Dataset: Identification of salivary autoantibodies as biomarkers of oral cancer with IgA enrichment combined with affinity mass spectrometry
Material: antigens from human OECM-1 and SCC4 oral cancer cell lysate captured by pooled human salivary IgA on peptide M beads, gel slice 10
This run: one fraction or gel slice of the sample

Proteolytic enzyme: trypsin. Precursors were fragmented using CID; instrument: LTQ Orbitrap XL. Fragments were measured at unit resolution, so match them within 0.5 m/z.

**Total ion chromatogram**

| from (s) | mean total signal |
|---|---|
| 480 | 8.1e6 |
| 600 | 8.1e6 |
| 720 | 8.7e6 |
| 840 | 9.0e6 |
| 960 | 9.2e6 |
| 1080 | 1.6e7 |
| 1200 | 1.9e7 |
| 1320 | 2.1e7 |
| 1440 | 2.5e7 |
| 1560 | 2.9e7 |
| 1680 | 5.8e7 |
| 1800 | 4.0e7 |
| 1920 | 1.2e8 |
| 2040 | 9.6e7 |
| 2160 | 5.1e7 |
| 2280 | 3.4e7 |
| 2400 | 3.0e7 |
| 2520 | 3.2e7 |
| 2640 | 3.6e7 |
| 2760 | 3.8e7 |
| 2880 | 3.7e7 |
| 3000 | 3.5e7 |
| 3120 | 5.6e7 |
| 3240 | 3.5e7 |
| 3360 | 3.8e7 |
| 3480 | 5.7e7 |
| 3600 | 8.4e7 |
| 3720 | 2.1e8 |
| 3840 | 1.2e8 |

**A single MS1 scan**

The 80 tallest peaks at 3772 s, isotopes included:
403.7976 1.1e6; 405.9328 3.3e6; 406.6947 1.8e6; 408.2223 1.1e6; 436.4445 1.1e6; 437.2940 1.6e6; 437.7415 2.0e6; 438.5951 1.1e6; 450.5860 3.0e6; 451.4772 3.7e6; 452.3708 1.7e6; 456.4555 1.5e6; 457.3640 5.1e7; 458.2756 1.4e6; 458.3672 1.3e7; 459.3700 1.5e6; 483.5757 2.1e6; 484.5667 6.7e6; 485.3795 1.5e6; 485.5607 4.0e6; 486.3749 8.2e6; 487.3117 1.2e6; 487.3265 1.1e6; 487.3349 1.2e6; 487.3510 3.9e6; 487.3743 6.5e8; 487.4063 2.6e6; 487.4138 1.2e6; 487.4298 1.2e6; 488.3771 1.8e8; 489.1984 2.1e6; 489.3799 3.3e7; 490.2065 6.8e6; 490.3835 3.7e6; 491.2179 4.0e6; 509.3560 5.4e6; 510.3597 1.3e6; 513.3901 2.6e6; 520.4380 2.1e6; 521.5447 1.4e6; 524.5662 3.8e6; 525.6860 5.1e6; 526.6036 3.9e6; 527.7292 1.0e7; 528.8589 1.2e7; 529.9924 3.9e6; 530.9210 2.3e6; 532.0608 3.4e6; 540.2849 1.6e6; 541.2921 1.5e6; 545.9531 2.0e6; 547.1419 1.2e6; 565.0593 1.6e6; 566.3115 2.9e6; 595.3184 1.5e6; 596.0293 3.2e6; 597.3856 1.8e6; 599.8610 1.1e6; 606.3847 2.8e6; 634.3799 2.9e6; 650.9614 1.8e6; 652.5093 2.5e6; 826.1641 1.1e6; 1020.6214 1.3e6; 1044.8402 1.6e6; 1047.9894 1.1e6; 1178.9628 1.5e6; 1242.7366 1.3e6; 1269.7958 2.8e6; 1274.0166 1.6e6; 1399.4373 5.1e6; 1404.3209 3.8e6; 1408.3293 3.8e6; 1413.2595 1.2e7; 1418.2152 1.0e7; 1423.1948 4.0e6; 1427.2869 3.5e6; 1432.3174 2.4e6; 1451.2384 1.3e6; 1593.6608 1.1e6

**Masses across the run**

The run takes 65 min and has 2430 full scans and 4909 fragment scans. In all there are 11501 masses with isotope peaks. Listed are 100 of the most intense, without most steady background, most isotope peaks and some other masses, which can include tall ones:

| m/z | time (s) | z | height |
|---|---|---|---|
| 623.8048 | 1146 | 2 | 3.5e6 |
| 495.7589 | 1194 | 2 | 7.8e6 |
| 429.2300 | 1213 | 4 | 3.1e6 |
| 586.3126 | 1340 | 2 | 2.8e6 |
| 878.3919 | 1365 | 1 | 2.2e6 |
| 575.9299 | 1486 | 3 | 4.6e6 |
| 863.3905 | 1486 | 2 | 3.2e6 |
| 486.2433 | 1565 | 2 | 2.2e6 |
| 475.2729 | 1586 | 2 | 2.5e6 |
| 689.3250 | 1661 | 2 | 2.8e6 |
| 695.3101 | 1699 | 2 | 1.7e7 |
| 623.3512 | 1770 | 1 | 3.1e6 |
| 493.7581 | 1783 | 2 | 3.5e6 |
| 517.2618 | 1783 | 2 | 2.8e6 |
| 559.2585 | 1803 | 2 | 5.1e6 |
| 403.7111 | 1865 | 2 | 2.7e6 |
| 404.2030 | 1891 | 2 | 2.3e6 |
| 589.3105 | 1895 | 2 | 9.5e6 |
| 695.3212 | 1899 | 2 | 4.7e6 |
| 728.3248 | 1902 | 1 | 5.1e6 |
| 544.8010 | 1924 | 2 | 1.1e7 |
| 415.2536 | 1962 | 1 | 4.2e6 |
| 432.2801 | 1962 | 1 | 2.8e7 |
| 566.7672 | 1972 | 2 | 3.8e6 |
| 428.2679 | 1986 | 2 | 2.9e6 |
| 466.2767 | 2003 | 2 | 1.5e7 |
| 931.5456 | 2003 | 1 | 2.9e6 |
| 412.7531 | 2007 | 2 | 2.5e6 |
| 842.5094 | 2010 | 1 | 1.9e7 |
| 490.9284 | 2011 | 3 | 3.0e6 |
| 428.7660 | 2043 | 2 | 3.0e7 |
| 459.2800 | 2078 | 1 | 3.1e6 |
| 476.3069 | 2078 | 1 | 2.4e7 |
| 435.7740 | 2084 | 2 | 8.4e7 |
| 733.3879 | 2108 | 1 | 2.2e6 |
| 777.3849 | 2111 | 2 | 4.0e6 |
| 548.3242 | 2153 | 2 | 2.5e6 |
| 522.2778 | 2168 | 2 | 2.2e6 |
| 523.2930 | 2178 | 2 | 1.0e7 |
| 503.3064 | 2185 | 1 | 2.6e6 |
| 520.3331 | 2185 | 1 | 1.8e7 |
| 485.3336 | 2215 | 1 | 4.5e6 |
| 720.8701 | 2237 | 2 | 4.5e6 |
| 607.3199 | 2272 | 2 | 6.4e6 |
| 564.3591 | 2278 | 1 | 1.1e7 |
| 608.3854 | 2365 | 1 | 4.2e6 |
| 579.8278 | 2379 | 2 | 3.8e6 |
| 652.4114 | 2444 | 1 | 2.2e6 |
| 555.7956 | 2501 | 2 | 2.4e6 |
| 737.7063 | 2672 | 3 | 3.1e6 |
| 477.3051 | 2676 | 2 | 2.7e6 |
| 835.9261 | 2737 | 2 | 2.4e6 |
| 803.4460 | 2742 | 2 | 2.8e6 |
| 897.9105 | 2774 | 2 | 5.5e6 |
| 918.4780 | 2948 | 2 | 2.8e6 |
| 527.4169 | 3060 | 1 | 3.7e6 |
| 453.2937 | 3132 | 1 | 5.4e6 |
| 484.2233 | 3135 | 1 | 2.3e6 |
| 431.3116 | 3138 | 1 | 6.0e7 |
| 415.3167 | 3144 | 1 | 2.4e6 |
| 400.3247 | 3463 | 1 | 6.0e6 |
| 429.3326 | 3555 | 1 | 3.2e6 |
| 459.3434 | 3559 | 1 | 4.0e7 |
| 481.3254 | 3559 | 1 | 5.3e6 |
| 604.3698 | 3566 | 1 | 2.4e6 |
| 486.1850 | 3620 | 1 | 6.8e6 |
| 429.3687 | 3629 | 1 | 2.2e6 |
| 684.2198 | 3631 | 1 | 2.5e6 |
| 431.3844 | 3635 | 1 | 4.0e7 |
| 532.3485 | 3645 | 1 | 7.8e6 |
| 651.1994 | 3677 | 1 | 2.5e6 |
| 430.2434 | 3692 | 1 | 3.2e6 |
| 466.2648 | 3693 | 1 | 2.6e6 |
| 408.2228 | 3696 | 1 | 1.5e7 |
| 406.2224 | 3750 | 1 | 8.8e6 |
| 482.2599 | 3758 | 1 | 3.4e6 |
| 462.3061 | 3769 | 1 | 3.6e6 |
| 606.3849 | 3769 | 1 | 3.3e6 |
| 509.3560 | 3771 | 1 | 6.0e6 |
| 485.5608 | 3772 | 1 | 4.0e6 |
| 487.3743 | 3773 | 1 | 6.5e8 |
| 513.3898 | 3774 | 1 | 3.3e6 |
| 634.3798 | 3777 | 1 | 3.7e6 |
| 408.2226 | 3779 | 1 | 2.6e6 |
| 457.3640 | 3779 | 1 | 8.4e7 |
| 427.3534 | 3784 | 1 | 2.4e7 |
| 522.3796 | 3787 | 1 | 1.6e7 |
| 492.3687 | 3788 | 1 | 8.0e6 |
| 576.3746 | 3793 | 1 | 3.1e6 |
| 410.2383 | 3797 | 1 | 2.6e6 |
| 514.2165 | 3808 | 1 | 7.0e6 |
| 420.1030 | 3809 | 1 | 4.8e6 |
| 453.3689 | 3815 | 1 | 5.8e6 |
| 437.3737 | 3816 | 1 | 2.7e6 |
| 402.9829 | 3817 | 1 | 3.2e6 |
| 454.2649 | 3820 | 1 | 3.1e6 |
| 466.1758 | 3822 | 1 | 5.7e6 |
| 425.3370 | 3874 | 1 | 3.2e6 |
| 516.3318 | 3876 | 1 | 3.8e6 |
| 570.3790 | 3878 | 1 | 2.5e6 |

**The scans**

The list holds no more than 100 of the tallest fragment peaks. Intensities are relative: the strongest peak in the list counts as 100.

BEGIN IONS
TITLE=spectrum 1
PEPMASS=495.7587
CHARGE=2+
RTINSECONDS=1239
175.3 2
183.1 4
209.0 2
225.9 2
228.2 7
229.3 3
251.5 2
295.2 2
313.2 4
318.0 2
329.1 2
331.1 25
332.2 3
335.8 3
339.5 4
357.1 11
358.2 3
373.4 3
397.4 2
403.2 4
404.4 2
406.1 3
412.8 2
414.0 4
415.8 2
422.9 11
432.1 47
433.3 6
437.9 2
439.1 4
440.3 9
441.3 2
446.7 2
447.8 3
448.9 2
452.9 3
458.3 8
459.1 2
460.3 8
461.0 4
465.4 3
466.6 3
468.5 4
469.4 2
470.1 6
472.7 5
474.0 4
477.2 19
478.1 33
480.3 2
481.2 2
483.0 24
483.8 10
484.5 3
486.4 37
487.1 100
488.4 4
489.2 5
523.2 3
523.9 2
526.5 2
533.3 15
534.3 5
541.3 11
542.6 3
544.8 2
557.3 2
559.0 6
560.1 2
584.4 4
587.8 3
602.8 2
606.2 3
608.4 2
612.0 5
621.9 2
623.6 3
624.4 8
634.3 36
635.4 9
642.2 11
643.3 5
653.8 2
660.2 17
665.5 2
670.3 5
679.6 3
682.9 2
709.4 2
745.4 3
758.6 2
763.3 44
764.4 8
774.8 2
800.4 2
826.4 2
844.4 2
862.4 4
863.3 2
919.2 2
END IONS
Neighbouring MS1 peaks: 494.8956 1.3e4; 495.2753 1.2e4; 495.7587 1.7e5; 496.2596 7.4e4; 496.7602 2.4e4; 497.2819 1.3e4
Peptide call: AGVETTTPSK (high, 99%)
From: Immunoglobulin lambda constant 2 (IGLC2, P0DOY2) (or a close relative)
Fragment annotation: 331.1 (y3 +PSK) | 432.1 (y4 +T) | 533.3 (y5 +T) | 634.3 (y6 +T) | 763.3 (y7 +E) | 862.4 (y8 +V) | 228.2 (b3 +AGV) | 357.1 (b4 +E) | 458.3 (b5 +T) | 660.2 (b7 +TT) | 313.2 (y3-H2O) | 422.9 (y8-H2O(2+)) | 541.3 (b6-H2O) | 642.2 (b7-H2O) | 487.1 (p-H2O(2+)) | 358.2 (b4 isotope) | 433.3 (y4 isotope) | 459.1 (b5 isotope) | 534.3 (y5 isotope) | 635.4 (y6 isotope) | 643.3 (b7-H2O isotope) | 764.4 (y7 isotope) | 863.3 (y8 isotope)

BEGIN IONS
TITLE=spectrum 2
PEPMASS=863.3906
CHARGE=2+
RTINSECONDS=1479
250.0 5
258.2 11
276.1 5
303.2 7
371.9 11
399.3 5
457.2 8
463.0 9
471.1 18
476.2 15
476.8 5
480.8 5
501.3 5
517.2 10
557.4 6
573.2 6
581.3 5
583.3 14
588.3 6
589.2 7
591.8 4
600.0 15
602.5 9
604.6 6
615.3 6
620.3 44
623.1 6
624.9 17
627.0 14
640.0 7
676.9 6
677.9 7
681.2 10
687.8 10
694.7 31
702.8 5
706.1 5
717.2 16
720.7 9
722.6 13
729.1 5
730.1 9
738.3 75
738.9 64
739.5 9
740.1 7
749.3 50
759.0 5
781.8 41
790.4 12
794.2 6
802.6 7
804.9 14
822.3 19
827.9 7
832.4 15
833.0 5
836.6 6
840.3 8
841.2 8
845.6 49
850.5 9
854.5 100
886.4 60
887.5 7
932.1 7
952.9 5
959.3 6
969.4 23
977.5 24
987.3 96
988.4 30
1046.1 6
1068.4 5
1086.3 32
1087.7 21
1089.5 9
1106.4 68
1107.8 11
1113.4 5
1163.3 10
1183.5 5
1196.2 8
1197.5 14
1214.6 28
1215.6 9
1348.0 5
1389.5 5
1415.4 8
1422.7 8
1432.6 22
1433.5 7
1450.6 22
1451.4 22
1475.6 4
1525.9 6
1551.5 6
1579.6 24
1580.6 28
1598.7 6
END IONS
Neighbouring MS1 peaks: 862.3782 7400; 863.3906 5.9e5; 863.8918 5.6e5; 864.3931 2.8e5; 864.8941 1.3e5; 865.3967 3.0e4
Peptide call: SYSC(+71.04)QVTHEGSTVEK (fairly high, 90%)
From: Immunoglobulin lambda-1 light chain (P0DOX8) (or a close relative)
Fragment annotation: 276.1 (y2 +EK) | 476.2 (y4 +TV) | 620.3 (y6 +GS) | 749.3 (y7 +E) | 886.4 (y8 +H) | 987.3 (y9 +T) | 1086.3 (y10 +V) | 1214.6 (y11 +Q) | 694.7 (y12(2+) +C(+71.04)) | 1475.6 (y13 +S) | 738.3 (y13(2+)) | 640.0 (b5) | 840.3 (b7 +VT) | 1106.4 (b9 +HE) | 1163.3 (b10 +G) | 1450.6 (b13 +STV) | 1579.6 (b14 +E) | 790.4 (b14(2+)) | 969.4 (y9-H2O) | 1068.4 (y10-H2O) | 1197.5 (y11-NH3) | 623.1 (b5-NH3) | 822.3 (b7-H2O) | 959.3 (b8-H2O) | 1089.5 (b9-NH3) | 1432.6 (b13-H2O) | 1422.7 (a13) | 854.5 (p-H2O(2+)) | 887.5 (y8 isotope) | 988.4 (y9 isotope) | 1215.6 (y11 isotope) | 1451.4 (b13 isotope) | 1580.6 (b14 isotope)

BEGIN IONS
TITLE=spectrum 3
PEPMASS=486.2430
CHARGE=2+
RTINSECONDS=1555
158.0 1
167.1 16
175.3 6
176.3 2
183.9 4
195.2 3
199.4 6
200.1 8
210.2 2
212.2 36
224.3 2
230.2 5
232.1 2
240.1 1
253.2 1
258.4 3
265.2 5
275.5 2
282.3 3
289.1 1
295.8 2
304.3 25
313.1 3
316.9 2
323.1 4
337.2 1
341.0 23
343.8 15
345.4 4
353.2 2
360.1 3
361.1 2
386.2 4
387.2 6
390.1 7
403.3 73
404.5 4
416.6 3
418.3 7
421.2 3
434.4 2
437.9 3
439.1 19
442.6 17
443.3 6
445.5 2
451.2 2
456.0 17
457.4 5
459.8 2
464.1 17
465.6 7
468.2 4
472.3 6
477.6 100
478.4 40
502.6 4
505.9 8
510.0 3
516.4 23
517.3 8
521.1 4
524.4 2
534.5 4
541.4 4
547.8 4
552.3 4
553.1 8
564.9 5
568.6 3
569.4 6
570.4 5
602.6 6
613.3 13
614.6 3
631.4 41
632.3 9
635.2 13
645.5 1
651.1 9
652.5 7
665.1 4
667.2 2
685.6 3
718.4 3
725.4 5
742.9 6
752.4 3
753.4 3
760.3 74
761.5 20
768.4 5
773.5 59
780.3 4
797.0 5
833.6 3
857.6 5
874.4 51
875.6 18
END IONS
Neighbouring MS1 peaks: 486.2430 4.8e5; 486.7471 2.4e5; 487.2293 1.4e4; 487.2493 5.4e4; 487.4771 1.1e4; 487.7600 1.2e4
Peptide call: PNEDIVER (high, 99%)
From: Immunoglobulin J chain (JCHAIN, P01591)
Fragment annotation: 175.3 (y1 +R) | 304.3 (y2 +E) | 403.3 (y3 +V) | 516.4 (y4 +I) | 631.4 (y5 +D) | 760.3 (y6 +E) | 874.4 (y7 +N) | 212.2 (b2 +PN) | 341.0 (b3 +E) | 456.0 (b4 +D) | 569.4 (b5 +I) | 386.2 (y3-NH3) | 613.3 (y5-H2O) | 195.2 (b2-NH3) | 439.1 (b4-NH3) | 552.3 (b5-NH3) | 313.1 (a3) | 477.6 (p-H2O(2+)) | 517.3 (y4 isotope) | 632.3 (y5 isotope) | 761.5 (y6 isotope) | 875.6 (y7 isotope)

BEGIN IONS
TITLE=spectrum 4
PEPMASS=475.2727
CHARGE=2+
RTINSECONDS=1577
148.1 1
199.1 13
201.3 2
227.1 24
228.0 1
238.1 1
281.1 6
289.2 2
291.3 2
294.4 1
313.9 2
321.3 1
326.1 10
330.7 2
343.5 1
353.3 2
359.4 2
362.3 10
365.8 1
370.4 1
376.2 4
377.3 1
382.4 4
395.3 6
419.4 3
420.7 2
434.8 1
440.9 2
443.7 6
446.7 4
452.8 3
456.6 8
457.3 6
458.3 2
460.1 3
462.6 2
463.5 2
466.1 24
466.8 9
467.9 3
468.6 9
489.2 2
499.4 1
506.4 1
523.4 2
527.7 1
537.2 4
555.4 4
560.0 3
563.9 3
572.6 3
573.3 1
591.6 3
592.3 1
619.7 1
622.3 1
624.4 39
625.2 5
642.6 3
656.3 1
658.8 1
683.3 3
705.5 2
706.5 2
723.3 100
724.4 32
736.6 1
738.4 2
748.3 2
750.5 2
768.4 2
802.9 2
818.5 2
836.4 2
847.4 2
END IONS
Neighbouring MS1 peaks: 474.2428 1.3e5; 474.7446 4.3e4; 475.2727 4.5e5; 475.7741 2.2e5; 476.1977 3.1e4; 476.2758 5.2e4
Peptide call: LIVTQTM(+15.99)K (high, 99%)
From: Beta-lactoglobulin (LGB, P02754, Bos taurus), a common contaminant
Fragment annotation: 395.3 (y3 +TM(+15.99)K) | 624.4 (y5 +TQ) | 723.3 (y6 +V) | 362.3 (y6(2+)) | 227.1 (b2 +LI) | 326.1 (b3 +V) | 555.4 (b5 +TQ) | 537.2 (b5-H2O) | 199.1 (a2) | 466.1 (p-H2O(2+)) | 625.2 (y5 isotope) | 724.4 (y6 isotope)

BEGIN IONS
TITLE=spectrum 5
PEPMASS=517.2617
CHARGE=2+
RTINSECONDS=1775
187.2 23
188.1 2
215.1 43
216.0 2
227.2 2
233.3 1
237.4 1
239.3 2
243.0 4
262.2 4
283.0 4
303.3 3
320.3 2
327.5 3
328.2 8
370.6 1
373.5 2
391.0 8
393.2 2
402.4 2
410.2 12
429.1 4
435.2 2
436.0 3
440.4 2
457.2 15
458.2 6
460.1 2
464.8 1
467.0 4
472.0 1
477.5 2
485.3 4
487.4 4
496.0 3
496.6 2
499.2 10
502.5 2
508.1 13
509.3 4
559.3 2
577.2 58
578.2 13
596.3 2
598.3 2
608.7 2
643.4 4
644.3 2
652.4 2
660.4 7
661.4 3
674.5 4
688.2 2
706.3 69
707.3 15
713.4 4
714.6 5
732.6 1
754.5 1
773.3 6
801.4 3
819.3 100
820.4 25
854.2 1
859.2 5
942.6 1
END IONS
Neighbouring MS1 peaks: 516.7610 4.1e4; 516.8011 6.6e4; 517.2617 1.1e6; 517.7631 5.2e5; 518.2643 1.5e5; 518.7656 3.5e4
Peptide call: TLLEGEESR (high, 99%)
From: Keratin, type II cytoskeletal 1 (KRT1, P04264) (or a close relative), a common contaminant
Fragment annotation: 262.2 (y2 +SR) | 391.0 (y3 +E) | 577.2 (y5 +GE) | 706.3 (y6 +E) | 819.3 (y7 +L) | 410.2 (y7(2+)) | 215.1 (b2 +TL) | 328.2 (b3 +L) | 457.2 (b4 +E) | 643.4 (b6 +GE) | 688.2 (y6-H2O) | 801.4 (y7-H2O) | 187.2 (a2) | 508.1 (p-H2O(2+)) | 578.2 (y5 isotope) | 644.3 (b6 isotope) | 707.3 (y6 isotope) | 820.4 (y7 isotope)

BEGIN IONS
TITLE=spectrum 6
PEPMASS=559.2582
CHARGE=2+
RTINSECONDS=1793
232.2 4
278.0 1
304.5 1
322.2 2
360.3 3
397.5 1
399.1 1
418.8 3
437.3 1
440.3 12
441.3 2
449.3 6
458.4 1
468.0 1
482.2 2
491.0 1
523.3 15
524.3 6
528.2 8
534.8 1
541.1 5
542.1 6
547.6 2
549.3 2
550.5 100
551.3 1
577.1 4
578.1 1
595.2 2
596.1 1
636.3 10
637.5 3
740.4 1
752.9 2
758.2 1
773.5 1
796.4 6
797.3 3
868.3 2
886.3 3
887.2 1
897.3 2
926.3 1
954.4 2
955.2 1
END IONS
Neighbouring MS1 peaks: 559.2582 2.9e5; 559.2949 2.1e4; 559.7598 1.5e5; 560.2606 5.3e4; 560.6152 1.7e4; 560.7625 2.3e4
Peptide call: YGTC(+57.02)IYQGR (high, 99%)
From: Neutrophil defensin 3 (DEFA3, P59666) (or a close relative)
Fragment annotation: 232.2 (y2 +GR) | 360.3 (y3 +Q) | 523.3 (y4 +Y) | 636.3 (y5 +I) | 796.4 (y6 +C(+57.02)) | 897.3 (y7 +T) | 449.3 (y7(2+)) | 954.4 (y8 +G) | 886.3 (b7) | 440.3 (y7-H2O(2+)) | 577.1 (b5-H2O) | 550.5 (p-H2O(2+)) | 524.3 (y4 isotope) | 578.1 (b5-H2O isotope) | 637.5 (y5 isotope) | 797.3 (y6 isotope) | 887.2 (b7 isotope) | 955.2 (y8 isotope)

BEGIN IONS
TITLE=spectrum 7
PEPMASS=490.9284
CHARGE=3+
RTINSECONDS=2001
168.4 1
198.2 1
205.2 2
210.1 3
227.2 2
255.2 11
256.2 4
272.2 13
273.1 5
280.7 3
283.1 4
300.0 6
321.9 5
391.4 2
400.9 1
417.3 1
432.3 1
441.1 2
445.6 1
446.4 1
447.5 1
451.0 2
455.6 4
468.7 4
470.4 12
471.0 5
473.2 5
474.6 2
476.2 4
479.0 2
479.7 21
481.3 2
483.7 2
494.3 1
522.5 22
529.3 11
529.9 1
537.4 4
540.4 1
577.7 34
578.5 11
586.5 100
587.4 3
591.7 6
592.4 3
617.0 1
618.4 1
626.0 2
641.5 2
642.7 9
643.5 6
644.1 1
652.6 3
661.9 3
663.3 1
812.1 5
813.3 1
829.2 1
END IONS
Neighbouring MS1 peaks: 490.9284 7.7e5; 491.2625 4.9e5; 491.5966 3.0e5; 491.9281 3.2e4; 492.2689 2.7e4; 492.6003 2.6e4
Peptide call: WLQGSQELPREK (high, 98%)
From: Immunoglobulin heavy constant alpha 1 (IGHA1, P01876) (or a close relative)
Fragment annotation: 529.3 (y4) | 321.9 (y5(2+) +L) | 522.5 (y9(2+)) | 586.5 (y10(2+) +Q) | 642.7 (y11(2+) +L) | 300.0 (b2 +WL) | 272.2 (a2) | 577.7 (y10-H2O(2+) or y10-NH3(2+))

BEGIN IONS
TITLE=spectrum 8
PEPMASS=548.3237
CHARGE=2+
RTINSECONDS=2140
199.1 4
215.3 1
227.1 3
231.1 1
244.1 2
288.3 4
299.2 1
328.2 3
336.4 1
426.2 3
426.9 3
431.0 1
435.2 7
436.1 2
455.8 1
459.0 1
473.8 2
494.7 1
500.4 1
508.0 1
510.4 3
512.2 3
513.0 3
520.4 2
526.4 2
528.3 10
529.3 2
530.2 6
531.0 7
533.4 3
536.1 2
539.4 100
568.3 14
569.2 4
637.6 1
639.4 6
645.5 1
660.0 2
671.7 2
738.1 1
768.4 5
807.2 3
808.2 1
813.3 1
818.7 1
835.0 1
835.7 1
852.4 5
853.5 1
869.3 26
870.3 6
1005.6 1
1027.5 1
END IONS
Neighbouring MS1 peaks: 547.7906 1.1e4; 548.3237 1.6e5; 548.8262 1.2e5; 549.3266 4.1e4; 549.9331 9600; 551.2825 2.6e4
Peptide call: LLTEAPLNPK (high, 99%)
From: Actin, cytoplasmic 2 (ACTG1, P63261) (or a close relative)
Fragment annotation: 244.1 (y2 +PK) | 568.3 (y5 +PLN) | 639.4 (y6 +A) | 768.4 (y7 +E) | 869.3 (y8 +T) | 435.2 (y8(2+)) | 328.2 (b3 +LLT) | 528.3 (b5 +EA) | 426.2 (y8-H2O(2+)) | 510.4 (b5-H2O) | 199.1 (a2) | 539.4 (p-H2O(2+)) | 529.3 (b5 isotope) | 569.2 (y5 isotope) | 870.3 (y8 isotope)

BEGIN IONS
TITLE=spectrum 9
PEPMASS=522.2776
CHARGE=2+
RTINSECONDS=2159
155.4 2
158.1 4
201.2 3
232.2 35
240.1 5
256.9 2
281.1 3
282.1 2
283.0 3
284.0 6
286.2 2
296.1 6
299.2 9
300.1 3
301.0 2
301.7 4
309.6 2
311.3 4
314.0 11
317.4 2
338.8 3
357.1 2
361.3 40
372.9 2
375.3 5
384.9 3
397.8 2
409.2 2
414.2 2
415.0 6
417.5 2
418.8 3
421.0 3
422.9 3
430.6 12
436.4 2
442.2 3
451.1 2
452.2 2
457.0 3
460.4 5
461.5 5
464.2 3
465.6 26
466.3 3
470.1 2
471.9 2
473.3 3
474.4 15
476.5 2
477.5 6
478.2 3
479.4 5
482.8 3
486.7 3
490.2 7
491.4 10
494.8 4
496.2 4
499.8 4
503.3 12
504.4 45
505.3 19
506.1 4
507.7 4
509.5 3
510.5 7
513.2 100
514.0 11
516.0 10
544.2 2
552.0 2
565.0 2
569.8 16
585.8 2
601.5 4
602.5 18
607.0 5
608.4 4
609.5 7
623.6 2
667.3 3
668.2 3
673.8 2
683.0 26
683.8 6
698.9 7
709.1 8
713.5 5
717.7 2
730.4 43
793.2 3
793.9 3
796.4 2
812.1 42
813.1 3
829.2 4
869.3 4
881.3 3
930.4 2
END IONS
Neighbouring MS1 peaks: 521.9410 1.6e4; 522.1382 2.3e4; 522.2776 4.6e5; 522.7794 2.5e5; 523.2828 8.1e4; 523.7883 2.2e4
Peptide call: (+42.01)-ATVQQLEGR (high, 99%)
From: Fatty acid-binding protein 5 (FABP5, Q01469)
Fragment annotation: 232.2 (y2 +GR) | 361.3 (y3 +E) | 474.4 (y4 +L) | 602.5 (y5 +Q) | 730.4 (y6 +Q) | 465.6 (y8(2+) +TV) | 314.0 (b3 +(+42.01)-ATV) | 442.2 (b4 +Q) | 296.1 (b3-H2O) | 286.2 (a3) | 513.2 (p-H2O(2+))

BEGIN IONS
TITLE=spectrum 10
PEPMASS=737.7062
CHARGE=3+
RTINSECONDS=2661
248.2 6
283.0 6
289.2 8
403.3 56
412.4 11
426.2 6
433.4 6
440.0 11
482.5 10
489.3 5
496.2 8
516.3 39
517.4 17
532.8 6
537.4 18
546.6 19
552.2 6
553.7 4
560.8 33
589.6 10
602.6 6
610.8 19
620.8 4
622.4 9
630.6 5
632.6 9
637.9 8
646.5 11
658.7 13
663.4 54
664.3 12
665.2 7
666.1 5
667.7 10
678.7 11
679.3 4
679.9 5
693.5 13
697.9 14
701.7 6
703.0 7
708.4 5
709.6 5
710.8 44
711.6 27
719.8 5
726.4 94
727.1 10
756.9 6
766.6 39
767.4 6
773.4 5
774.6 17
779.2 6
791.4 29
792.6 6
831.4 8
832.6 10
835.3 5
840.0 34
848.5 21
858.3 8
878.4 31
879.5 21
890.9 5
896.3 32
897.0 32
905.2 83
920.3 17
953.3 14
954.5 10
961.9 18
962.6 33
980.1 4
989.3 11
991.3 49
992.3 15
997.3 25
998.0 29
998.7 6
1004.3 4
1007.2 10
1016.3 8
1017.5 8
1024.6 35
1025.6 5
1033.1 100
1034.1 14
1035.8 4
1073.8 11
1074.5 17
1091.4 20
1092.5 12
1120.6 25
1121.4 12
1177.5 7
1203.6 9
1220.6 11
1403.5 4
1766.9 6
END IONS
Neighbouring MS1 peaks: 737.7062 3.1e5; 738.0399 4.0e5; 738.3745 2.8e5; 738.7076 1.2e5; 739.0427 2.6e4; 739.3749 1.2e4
Peptide call: LGEHNIDVLEGNEQFINAAK (high, 99%)
From: Trypsin (P00761, Sus scrofa), a common contaminant
Fragment annotation: 289.2 (y3 +AAK) | 403.3 (y4 +N) | 516.3 (y5 +I) | 663.4 (y6 +F) | 791.4 (y7 +Q) | 920.3 (y8 +E) | 1091.4 (y10 +GN) | 546.6 (y10(2+)) | 1220.6 (y11 +E) | 610.8 (y11(2+)) | 667.7 (y12(2+) +L) | 831.4 (y15(2+) +IDV) | 779.2 (b7) | 878.4 (b8 +V) | 440.0 (b8(2+)) | 991.3 (b9 +L) | 496.2 (b9(2+)) | 1120.6 (b10 +E) | 560.8 (b10(2+)) | 1177.5 (b11 +G) | 589.6 (b11(2+)) | 646.5 (b12(2+) +N) | 710.8 (b13(2+) +E) | 848.5 (b15(2+) +QF) | 905.2 (b16(2+) +I) | 961.9 (b17(2+) +N) | 997.3 (b18(2+) +A) | 1033.1 (b19(2+) +A) | 773.4 (y7-H2O) | 1017.5 (y9-NH3) | 1074.5 (y10-NH3) | 537.4 (y10-H2O(2+)) | 774.6 (y14(2+) or b14(2+)) | 517.4 (y5 isotope) | 879.5 (b8 isotope) | 992.3 (b9 isotope) | 1092.5 (y10 isotope) | 1121.4 (b10 isotope)

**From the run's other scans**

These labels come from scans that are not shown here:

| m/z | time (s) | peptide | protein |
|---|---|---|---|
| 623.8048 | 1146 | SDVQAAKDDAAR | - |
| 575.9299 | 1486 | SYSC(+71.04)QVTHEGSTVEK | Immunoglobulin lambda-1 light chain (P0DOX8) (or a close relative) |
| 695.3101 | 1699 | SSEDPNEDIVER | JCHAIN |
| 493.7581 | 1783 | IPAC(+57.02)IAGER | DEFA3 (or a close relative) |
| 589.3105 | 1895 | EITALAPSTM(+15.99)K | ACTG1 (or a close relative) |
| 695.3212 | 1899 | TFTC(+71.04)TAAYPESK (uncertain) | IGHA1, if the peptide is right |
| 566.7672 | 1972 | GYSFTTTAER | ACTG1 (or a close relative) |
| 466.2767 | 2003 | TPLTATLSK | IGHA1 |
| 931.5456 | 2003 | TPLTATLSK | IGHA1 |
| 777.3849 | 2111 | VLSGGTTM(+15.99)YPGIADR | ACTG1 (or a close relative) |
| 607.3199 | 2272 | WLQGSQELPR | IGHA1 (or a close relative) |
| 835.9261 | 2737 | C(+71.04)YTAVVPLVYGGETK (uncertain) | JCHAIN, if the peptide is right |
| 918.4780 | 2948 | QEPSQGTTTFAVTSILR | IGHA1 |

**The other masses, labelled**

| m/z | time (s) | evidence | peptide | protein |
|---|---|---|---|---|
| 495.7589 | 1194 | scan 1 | AGVETTTPSK | IGLC2 (or a close relative) |
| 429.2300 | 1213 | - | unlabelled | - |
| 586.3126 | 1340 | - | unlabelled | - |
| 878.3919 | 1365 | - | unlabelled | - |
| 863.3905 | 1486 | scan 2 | SYSC(+71.04)QVTHEGSTVEK | Immunoglobulin lambda-1 light chain (P0DOX8) (or a close relative) |
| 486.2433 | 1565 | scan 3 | PNEDIVER | JCHAIN |
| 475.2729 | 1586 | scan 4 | LIVTQTM(+15.99)K | LGB of Bos taurus, a contaminant |
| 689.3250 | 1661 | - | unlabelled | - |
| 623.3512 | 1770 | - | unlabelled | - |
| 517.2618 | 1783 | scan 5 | TLLEGEESR | KRT1 (or a close relative), a contaminant |
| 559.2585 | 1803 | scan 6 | YGTC(+57.02)IYQGR | DEFA3 (or a close relative) |
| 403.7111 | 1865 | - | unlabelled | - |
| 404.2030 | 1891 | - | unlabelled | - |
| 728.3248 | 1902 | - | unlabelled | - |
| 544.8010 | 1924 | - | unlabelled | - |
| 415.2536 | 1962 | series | likely an ethoxylated polymer, one of a series with steps of C2H4O | - |
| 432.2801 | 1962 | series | likely an ethoxylated polymer, one of a series with steps of C2H4O | - |
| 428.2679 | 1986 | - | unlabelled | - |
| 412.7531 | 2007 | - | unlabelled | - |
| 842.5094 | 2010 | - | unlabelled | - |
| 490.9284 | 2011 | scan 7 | WLQGSQELPREK | IGHA1 (or a close relative) |
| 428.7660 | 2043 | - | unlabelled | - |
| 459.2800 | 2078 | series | likely an ethoxylated polymer, one of a series with steps of C2H4O | - |
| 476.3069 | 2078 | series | likely an ethoxylated polymer, one of a series with steps of C2H4O | - |
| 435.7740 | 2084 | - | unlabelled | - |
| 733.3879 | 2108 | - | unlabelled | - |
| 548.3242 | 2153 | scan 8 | LLTEAPLNPK | ACTG1 (or a close relative) |
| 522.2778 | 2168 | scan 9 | (+42.01)-ATVQQLEGR | FABP5 |
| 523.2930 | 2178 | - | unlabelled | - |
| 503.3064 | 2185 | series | likely an ethoxylated polymer, one of a series with steps of C2H4O | - |
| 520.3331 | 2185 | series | likely an ethoxylated polymer, one of a series with steps of C2H4O | - |
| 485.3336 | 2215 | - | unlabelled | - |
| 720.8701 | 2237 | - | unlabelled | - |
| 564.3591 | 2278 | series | likely an ethoxylated polymer, one of a series with steps of C2H4O | - |
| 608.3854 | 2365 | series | likely an ethoxylated polymer, one of a series with steps of C2H4O | - |
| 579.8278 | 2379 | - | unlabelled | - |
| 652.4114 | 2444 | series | likely an ethoxylated polymer, one of a series with steps of C2H4O | - |
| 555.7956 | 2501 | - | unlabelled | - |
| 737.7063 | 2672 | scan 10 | LGEHNIDVLEGNEQFINAAK | Trypsin (P00761) of Sus scrofa, a contaminant |
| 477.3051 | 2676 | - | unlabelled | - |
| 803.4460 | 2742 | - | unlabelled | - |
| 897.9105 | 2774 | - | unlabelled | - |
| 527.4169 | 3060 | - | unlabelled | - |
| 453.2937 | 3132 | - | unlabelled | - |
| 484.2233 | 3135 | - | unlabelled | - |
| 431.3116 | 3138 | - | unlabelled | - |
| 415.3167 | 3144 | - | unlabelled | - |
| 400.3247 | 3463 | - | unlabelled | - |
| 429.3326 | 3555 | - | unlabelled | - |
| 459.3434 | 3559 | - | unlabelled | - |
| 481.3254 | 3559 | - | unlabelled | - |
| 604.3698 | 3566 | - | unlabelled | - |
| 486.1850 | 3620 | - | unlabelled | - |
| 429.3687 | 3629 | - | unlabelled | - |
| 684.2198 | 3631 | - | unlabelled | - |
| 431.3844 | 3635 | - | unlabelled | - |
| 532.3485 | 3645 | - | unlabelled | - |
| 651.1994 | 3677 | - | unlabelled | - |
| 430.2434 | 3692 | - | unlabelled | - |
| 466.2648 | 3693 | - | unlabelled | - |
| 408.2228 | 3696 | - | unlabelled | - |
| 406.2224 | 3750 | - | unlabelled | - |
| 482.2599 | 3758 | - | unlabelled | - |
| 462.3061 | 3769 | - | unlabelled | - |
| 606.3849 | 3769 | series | likely an ethoxylated polymer, one of a series with steps of C2H4O | - |
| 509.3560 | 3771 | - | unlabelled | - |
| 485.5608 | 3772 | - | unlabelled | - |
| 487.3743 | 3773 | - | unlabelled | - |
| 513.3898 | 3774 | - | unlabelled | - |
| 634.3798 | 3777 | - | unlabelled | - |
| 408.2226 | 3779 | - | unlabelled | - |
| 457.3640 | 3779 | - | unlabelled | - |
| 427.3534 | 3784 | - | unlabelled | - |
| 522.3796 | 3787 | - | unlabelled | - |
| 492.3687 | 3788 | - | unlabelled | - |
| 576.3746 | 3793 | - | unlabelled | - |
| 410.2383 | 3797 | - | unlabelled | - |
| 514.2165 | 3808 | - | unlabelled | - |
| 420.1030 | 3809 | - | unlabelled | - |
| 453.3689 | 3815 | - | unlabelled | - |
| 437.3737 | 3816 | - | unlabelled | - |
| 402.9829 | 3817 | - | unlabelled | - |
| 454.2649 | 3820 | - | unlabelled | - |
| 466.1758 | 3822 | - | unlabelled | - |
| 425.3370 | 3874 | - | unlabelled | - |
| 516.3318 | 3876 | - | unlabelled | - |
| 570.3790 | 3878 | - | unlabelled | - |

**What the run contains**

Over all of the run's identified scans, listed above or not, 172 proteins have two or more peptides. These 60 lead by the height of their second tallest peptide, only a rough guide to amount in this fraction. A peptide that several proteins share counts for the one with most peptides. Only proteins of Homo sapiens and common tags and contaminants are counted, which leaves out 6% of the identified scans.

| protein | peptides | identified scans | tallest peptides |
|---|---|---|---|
| Trypsin (P00761, Sus scrofa), a common contaminant | 11 | 55 | 1.3e8 4.7e7 3.1e6 |
| Immunoglobulin heavy constant alpha 1 (IGHA1, P01876) | 15 | 56 | 1.5e7 6.4e6 4.7e6 |
| Actin, cytoplasmic 2 (ACTG1, P63261) (or a close relative) | 28 | 81 | 9.5e6 4.0e6 3.8e6 |
| Neutrophil defensin 3 (DEFA3, P59666) (or a close relative) | 4 | 17 | 5.1e6 3.5e6 4.5e5 |
| Immunoglobulin J chain (JCHAIN, P01591) | 11 | 35 | 1.7e7 2.4e6 2.2e6 |
| Keratin, type II cytoskeletal 1 (KRT1, P04264), a common contaminant | 32 | 65 | 2.8e6 2.0e6 1.5e6 |
| Hemoglobin subunit alpha (HBA1, P69905) | 6 | 13 | 1.7e6 1.6e6 1.3e6 |
| Beta-lactoglobulin (LGB, P02754, Bos taurus), a common contaminant | 9 | 19 | 2.5e6 1.5e6 5.7e5 |
| Pancreatic adenocarcinoma up-regulated factor (ZG16B, Q96DA0) | 6 | 14 | 1.8e6 1.5e6 2.9e5 |
| L-lactate dehydrogenase A chain (LDHA, P00338) | 10 | 21 | 1.8e6 1.4e6 1.0e6 |
| Keratin, type I cytoskeletal 10 (KRT10, P13645), a common contaminant | 21 | 46 | 1.9e6 1.3e6 8.5e5 |
| Keratin, type I cytoskeletal 9 (KRT9, P35527), a common contaminant | 9 | 22 | 1.4e6 1.2e6 5.3e5 |
| Immunoglobulin lambda-1 light chain (P0DOX8) (or a close relative) | 9 | 34 | 4.6e6 1.1e6 1.7e5 |
| 6-phosphogluconate dehydrogenase, decarboxylating (PGD, P52209) | 11 | 22 | 1.3e6 1.1e6 8.0e5 |
| Prolactin-inducible protein (PIP, P12273) | 7 | 24 | 1.1e6 1.0e6 2.6e5 |
| Alpha-S2-casein (CSN1S2, P02663, Bos taurus), a common contaminant | 7 | 11 | 1.2e6 9.9e5 3.1e5 |
| Protein S100-A8 (S100A8, P05109) | 4 | 10 | 1.1e6 9.9e5 1.9e5 |
| Keratin, type II cytoskeletal 2 epidermal (KRT2, P35908), a common contaminant | 14 | 35 | 1.5e6 9.8e5 6.8e5 |
| Immunoglobulin kappa light chain (P0DOX7) (or a close relative) | 16 | 50 | 1.3e6 8.6e5 6.6e5 |
| Small ribosomal subunit protein uS13 (RPS18, P62269) | 9 | 16 | 9.5e5 8.1e5 6.4e5 |
| Hemoglobin subunit beta (HBB, P68871) | 9 | 22 | 1.7e6 7.8e5 7.3e5 |
| Large ribosomal subunit protein uL5 (RPL11, P62913) | 7 | 16 | 1.2e6 7.5e5 5.4e5 |
| Immunoglobulin lambda constant 2 (IGLC2, P0DOY2) (or a close relative) | 5 | 21 | 7.8e6 7.2e5 2.2e5 |
| Histone H4 (H4C1, P62805) | 8 | 18 | 1.2e6 7.1e5 6.7e5 |
| Small ribosomal subunit protein uS10 (RPS20, P60866) | 5 | 16 | 6.9e5 6.5e5 6.4e5 |
| Histone H2B type 1-D (H2BC5, P58876) (or a close relative) | 6 | 14 | 1.2e6 6.3e5 4.3e5 |
| Cystatin-SN (CST1, P01037) | 6 | 20 | 2.0e6 6.2e5 4.1e5 |
| Small ribosomal subunit protein eS25 (RPS25, P62851) | 5 | 10 | 1.6e6 6.2e5 2.0e5 |
| Kappa-casein (CSN3, P02668, Bos taurus), a common contaminant | 3 | 9 | 2.1e6 6.0e5 4.5e5 |
| Actin-related protein 2/3 complex subunit 4 (ARPC4, P59998) | 6 | 11 | 7.2e5 5.8e5 5.0e5 |
| Keratin, type II cytoskeletal 5 (KRT5, P13647), a common contaminant | 7 | 14 | 1.0e6 5.5e5 3.2e5 |
| BPI fold-containing family B member 2 (BPIFB2, Q8N4F0) | 5 | 14 | 5.5e5 5.5e5 3.9e5 |
| Ras-related C3 botulinum toxin substrate 2 (RAC2, P15153) | 8 | 17 | 8.7e5 4.9e5 3.9e5 |
| Cofilin-1 (CFL1, P23528) | 5 | 10 | 7.6e5 4.3e5 2.3e5 |
| BPI fold-containing family A member 2 (BPIFA2, Q96DR5) | 6 | 10 | 4.4e5 4.1e5 2.1e5 |
| Small ribosomal subunit protein uS9 (RPS16, P62249) | 7 | 13 | 6.8e5 4.0e5 2.8e5 |
| Large ribosomal subunit protein uL11 (RPL12, P30050) | 4 | 12 | 6.8e5 3.7e5 1.8e5 |
| Small ribosomal subunit protein uS7 (RPS5, P46782) | 4 | 7 | 3.8e5 3.7e5 4.3e4 |
| Cell division control protein 42 homolog (CDC42, P60953) | 3 | 6 | 3.8e5 3.7e5 5.8e4 |
| Immunoglobulin alpha-2 heavy chain (P0DOX2) | 3 | 5 | 7.8e5 3.4e5 2.4e5 |
| Tubulin alpha-1A chain (TUBA1A, Q71U36) (or a close relative) | 7 | 13 | 5.2e5 3.2e5 1.5e5 |
| Macrophage migration inhibitory factor (MIF, P14174) | 2 | 6 | 3.7e5 3.2e5 |
| Small ribosomal subunit protein eS17 (RPS17, P08708) | 6 | 12 | 3.1e5 3.0e5 1.6e5 |
| Large ribosomal subunit protein eL13 (RPL13, P26373) | 5 | 9 | 3.2e5 3.0e5 1.2e5 |
| Large ribosomal subunit protein eL27 (RPL27, P61353) | 2 | 6 | 4.8e5 3.0e5 |
| Small ribosomal subunit protein uS17 (RPS11, P62280) | 7 | 13 | 3.3e5 2.8e5 2.2e5 |
| Cystatin-D (CST5, P28325) | 4 | 11 | 6.2e5 2.8e5 1.9e5 |
| Small ribosomal subunit protein uS11 (RPS14, P62263) | 5 | 9 | 9.8e5 2.8e5 1.2e5 |
| Protein S100-A6 (S100A6, P06703) | 2 | 4 | 7.2e5 2.8e5 |
| Pyruvate kinase PKM (PKM, P14618) | 12 | 23 | 2.9e5 2.7e5 1.8e5 |
| Small ribosomal subunit protein uS12 (RPS23, P62266) | 4 | 7 | 5.2e5 2.7e5 1.1e5 |
| Polymeric immunoglobulin receptor (PIGR, P01833) | 8 | 15 | 3.9e5 2.6e5 1.4e5 |
| Immunoglobulin kappa variable 3-20 (IGKV3-20, P01619) | 3 | 6 | 5.2e5 2.6e5 9.4e4 |
| Glyceraldehyde-3-phosphate dehydrogenase (GAPDH, P04406) | 7 | 18 | 5.4e5 2.5e5 1.2e5 |
| Large ribosomal subunit protein uL14 (RPL23, P62829) | 5 | 14 | 4.6e5 2.5e5 2.2e5 |
| Small ribosomal subunit protein uS8 (RPS15A, P62244) | 6 | 8 | 4.3e5 2.5e5 1.1e5 |
| Profilin-1 (PFN1, P07737) | 7 | 14 | 9.1e5 2.4e5 1.7e5 |
| Large ribosomal subunit protein eL22 (RPL22, P35268) | 6 | 11 | 1.0e6 2.4e5 2.0e5 |
| Small ribosomal subunit protein eS19 (RPS19, P39019) | 7 | 13 | 5.4e5 2.3e5 1.6e5 |
| Tubulin beta-4B chain (TUBB4B, P68371) | 8 | 14 | 2.8e5 2.2e5 1.5e5 |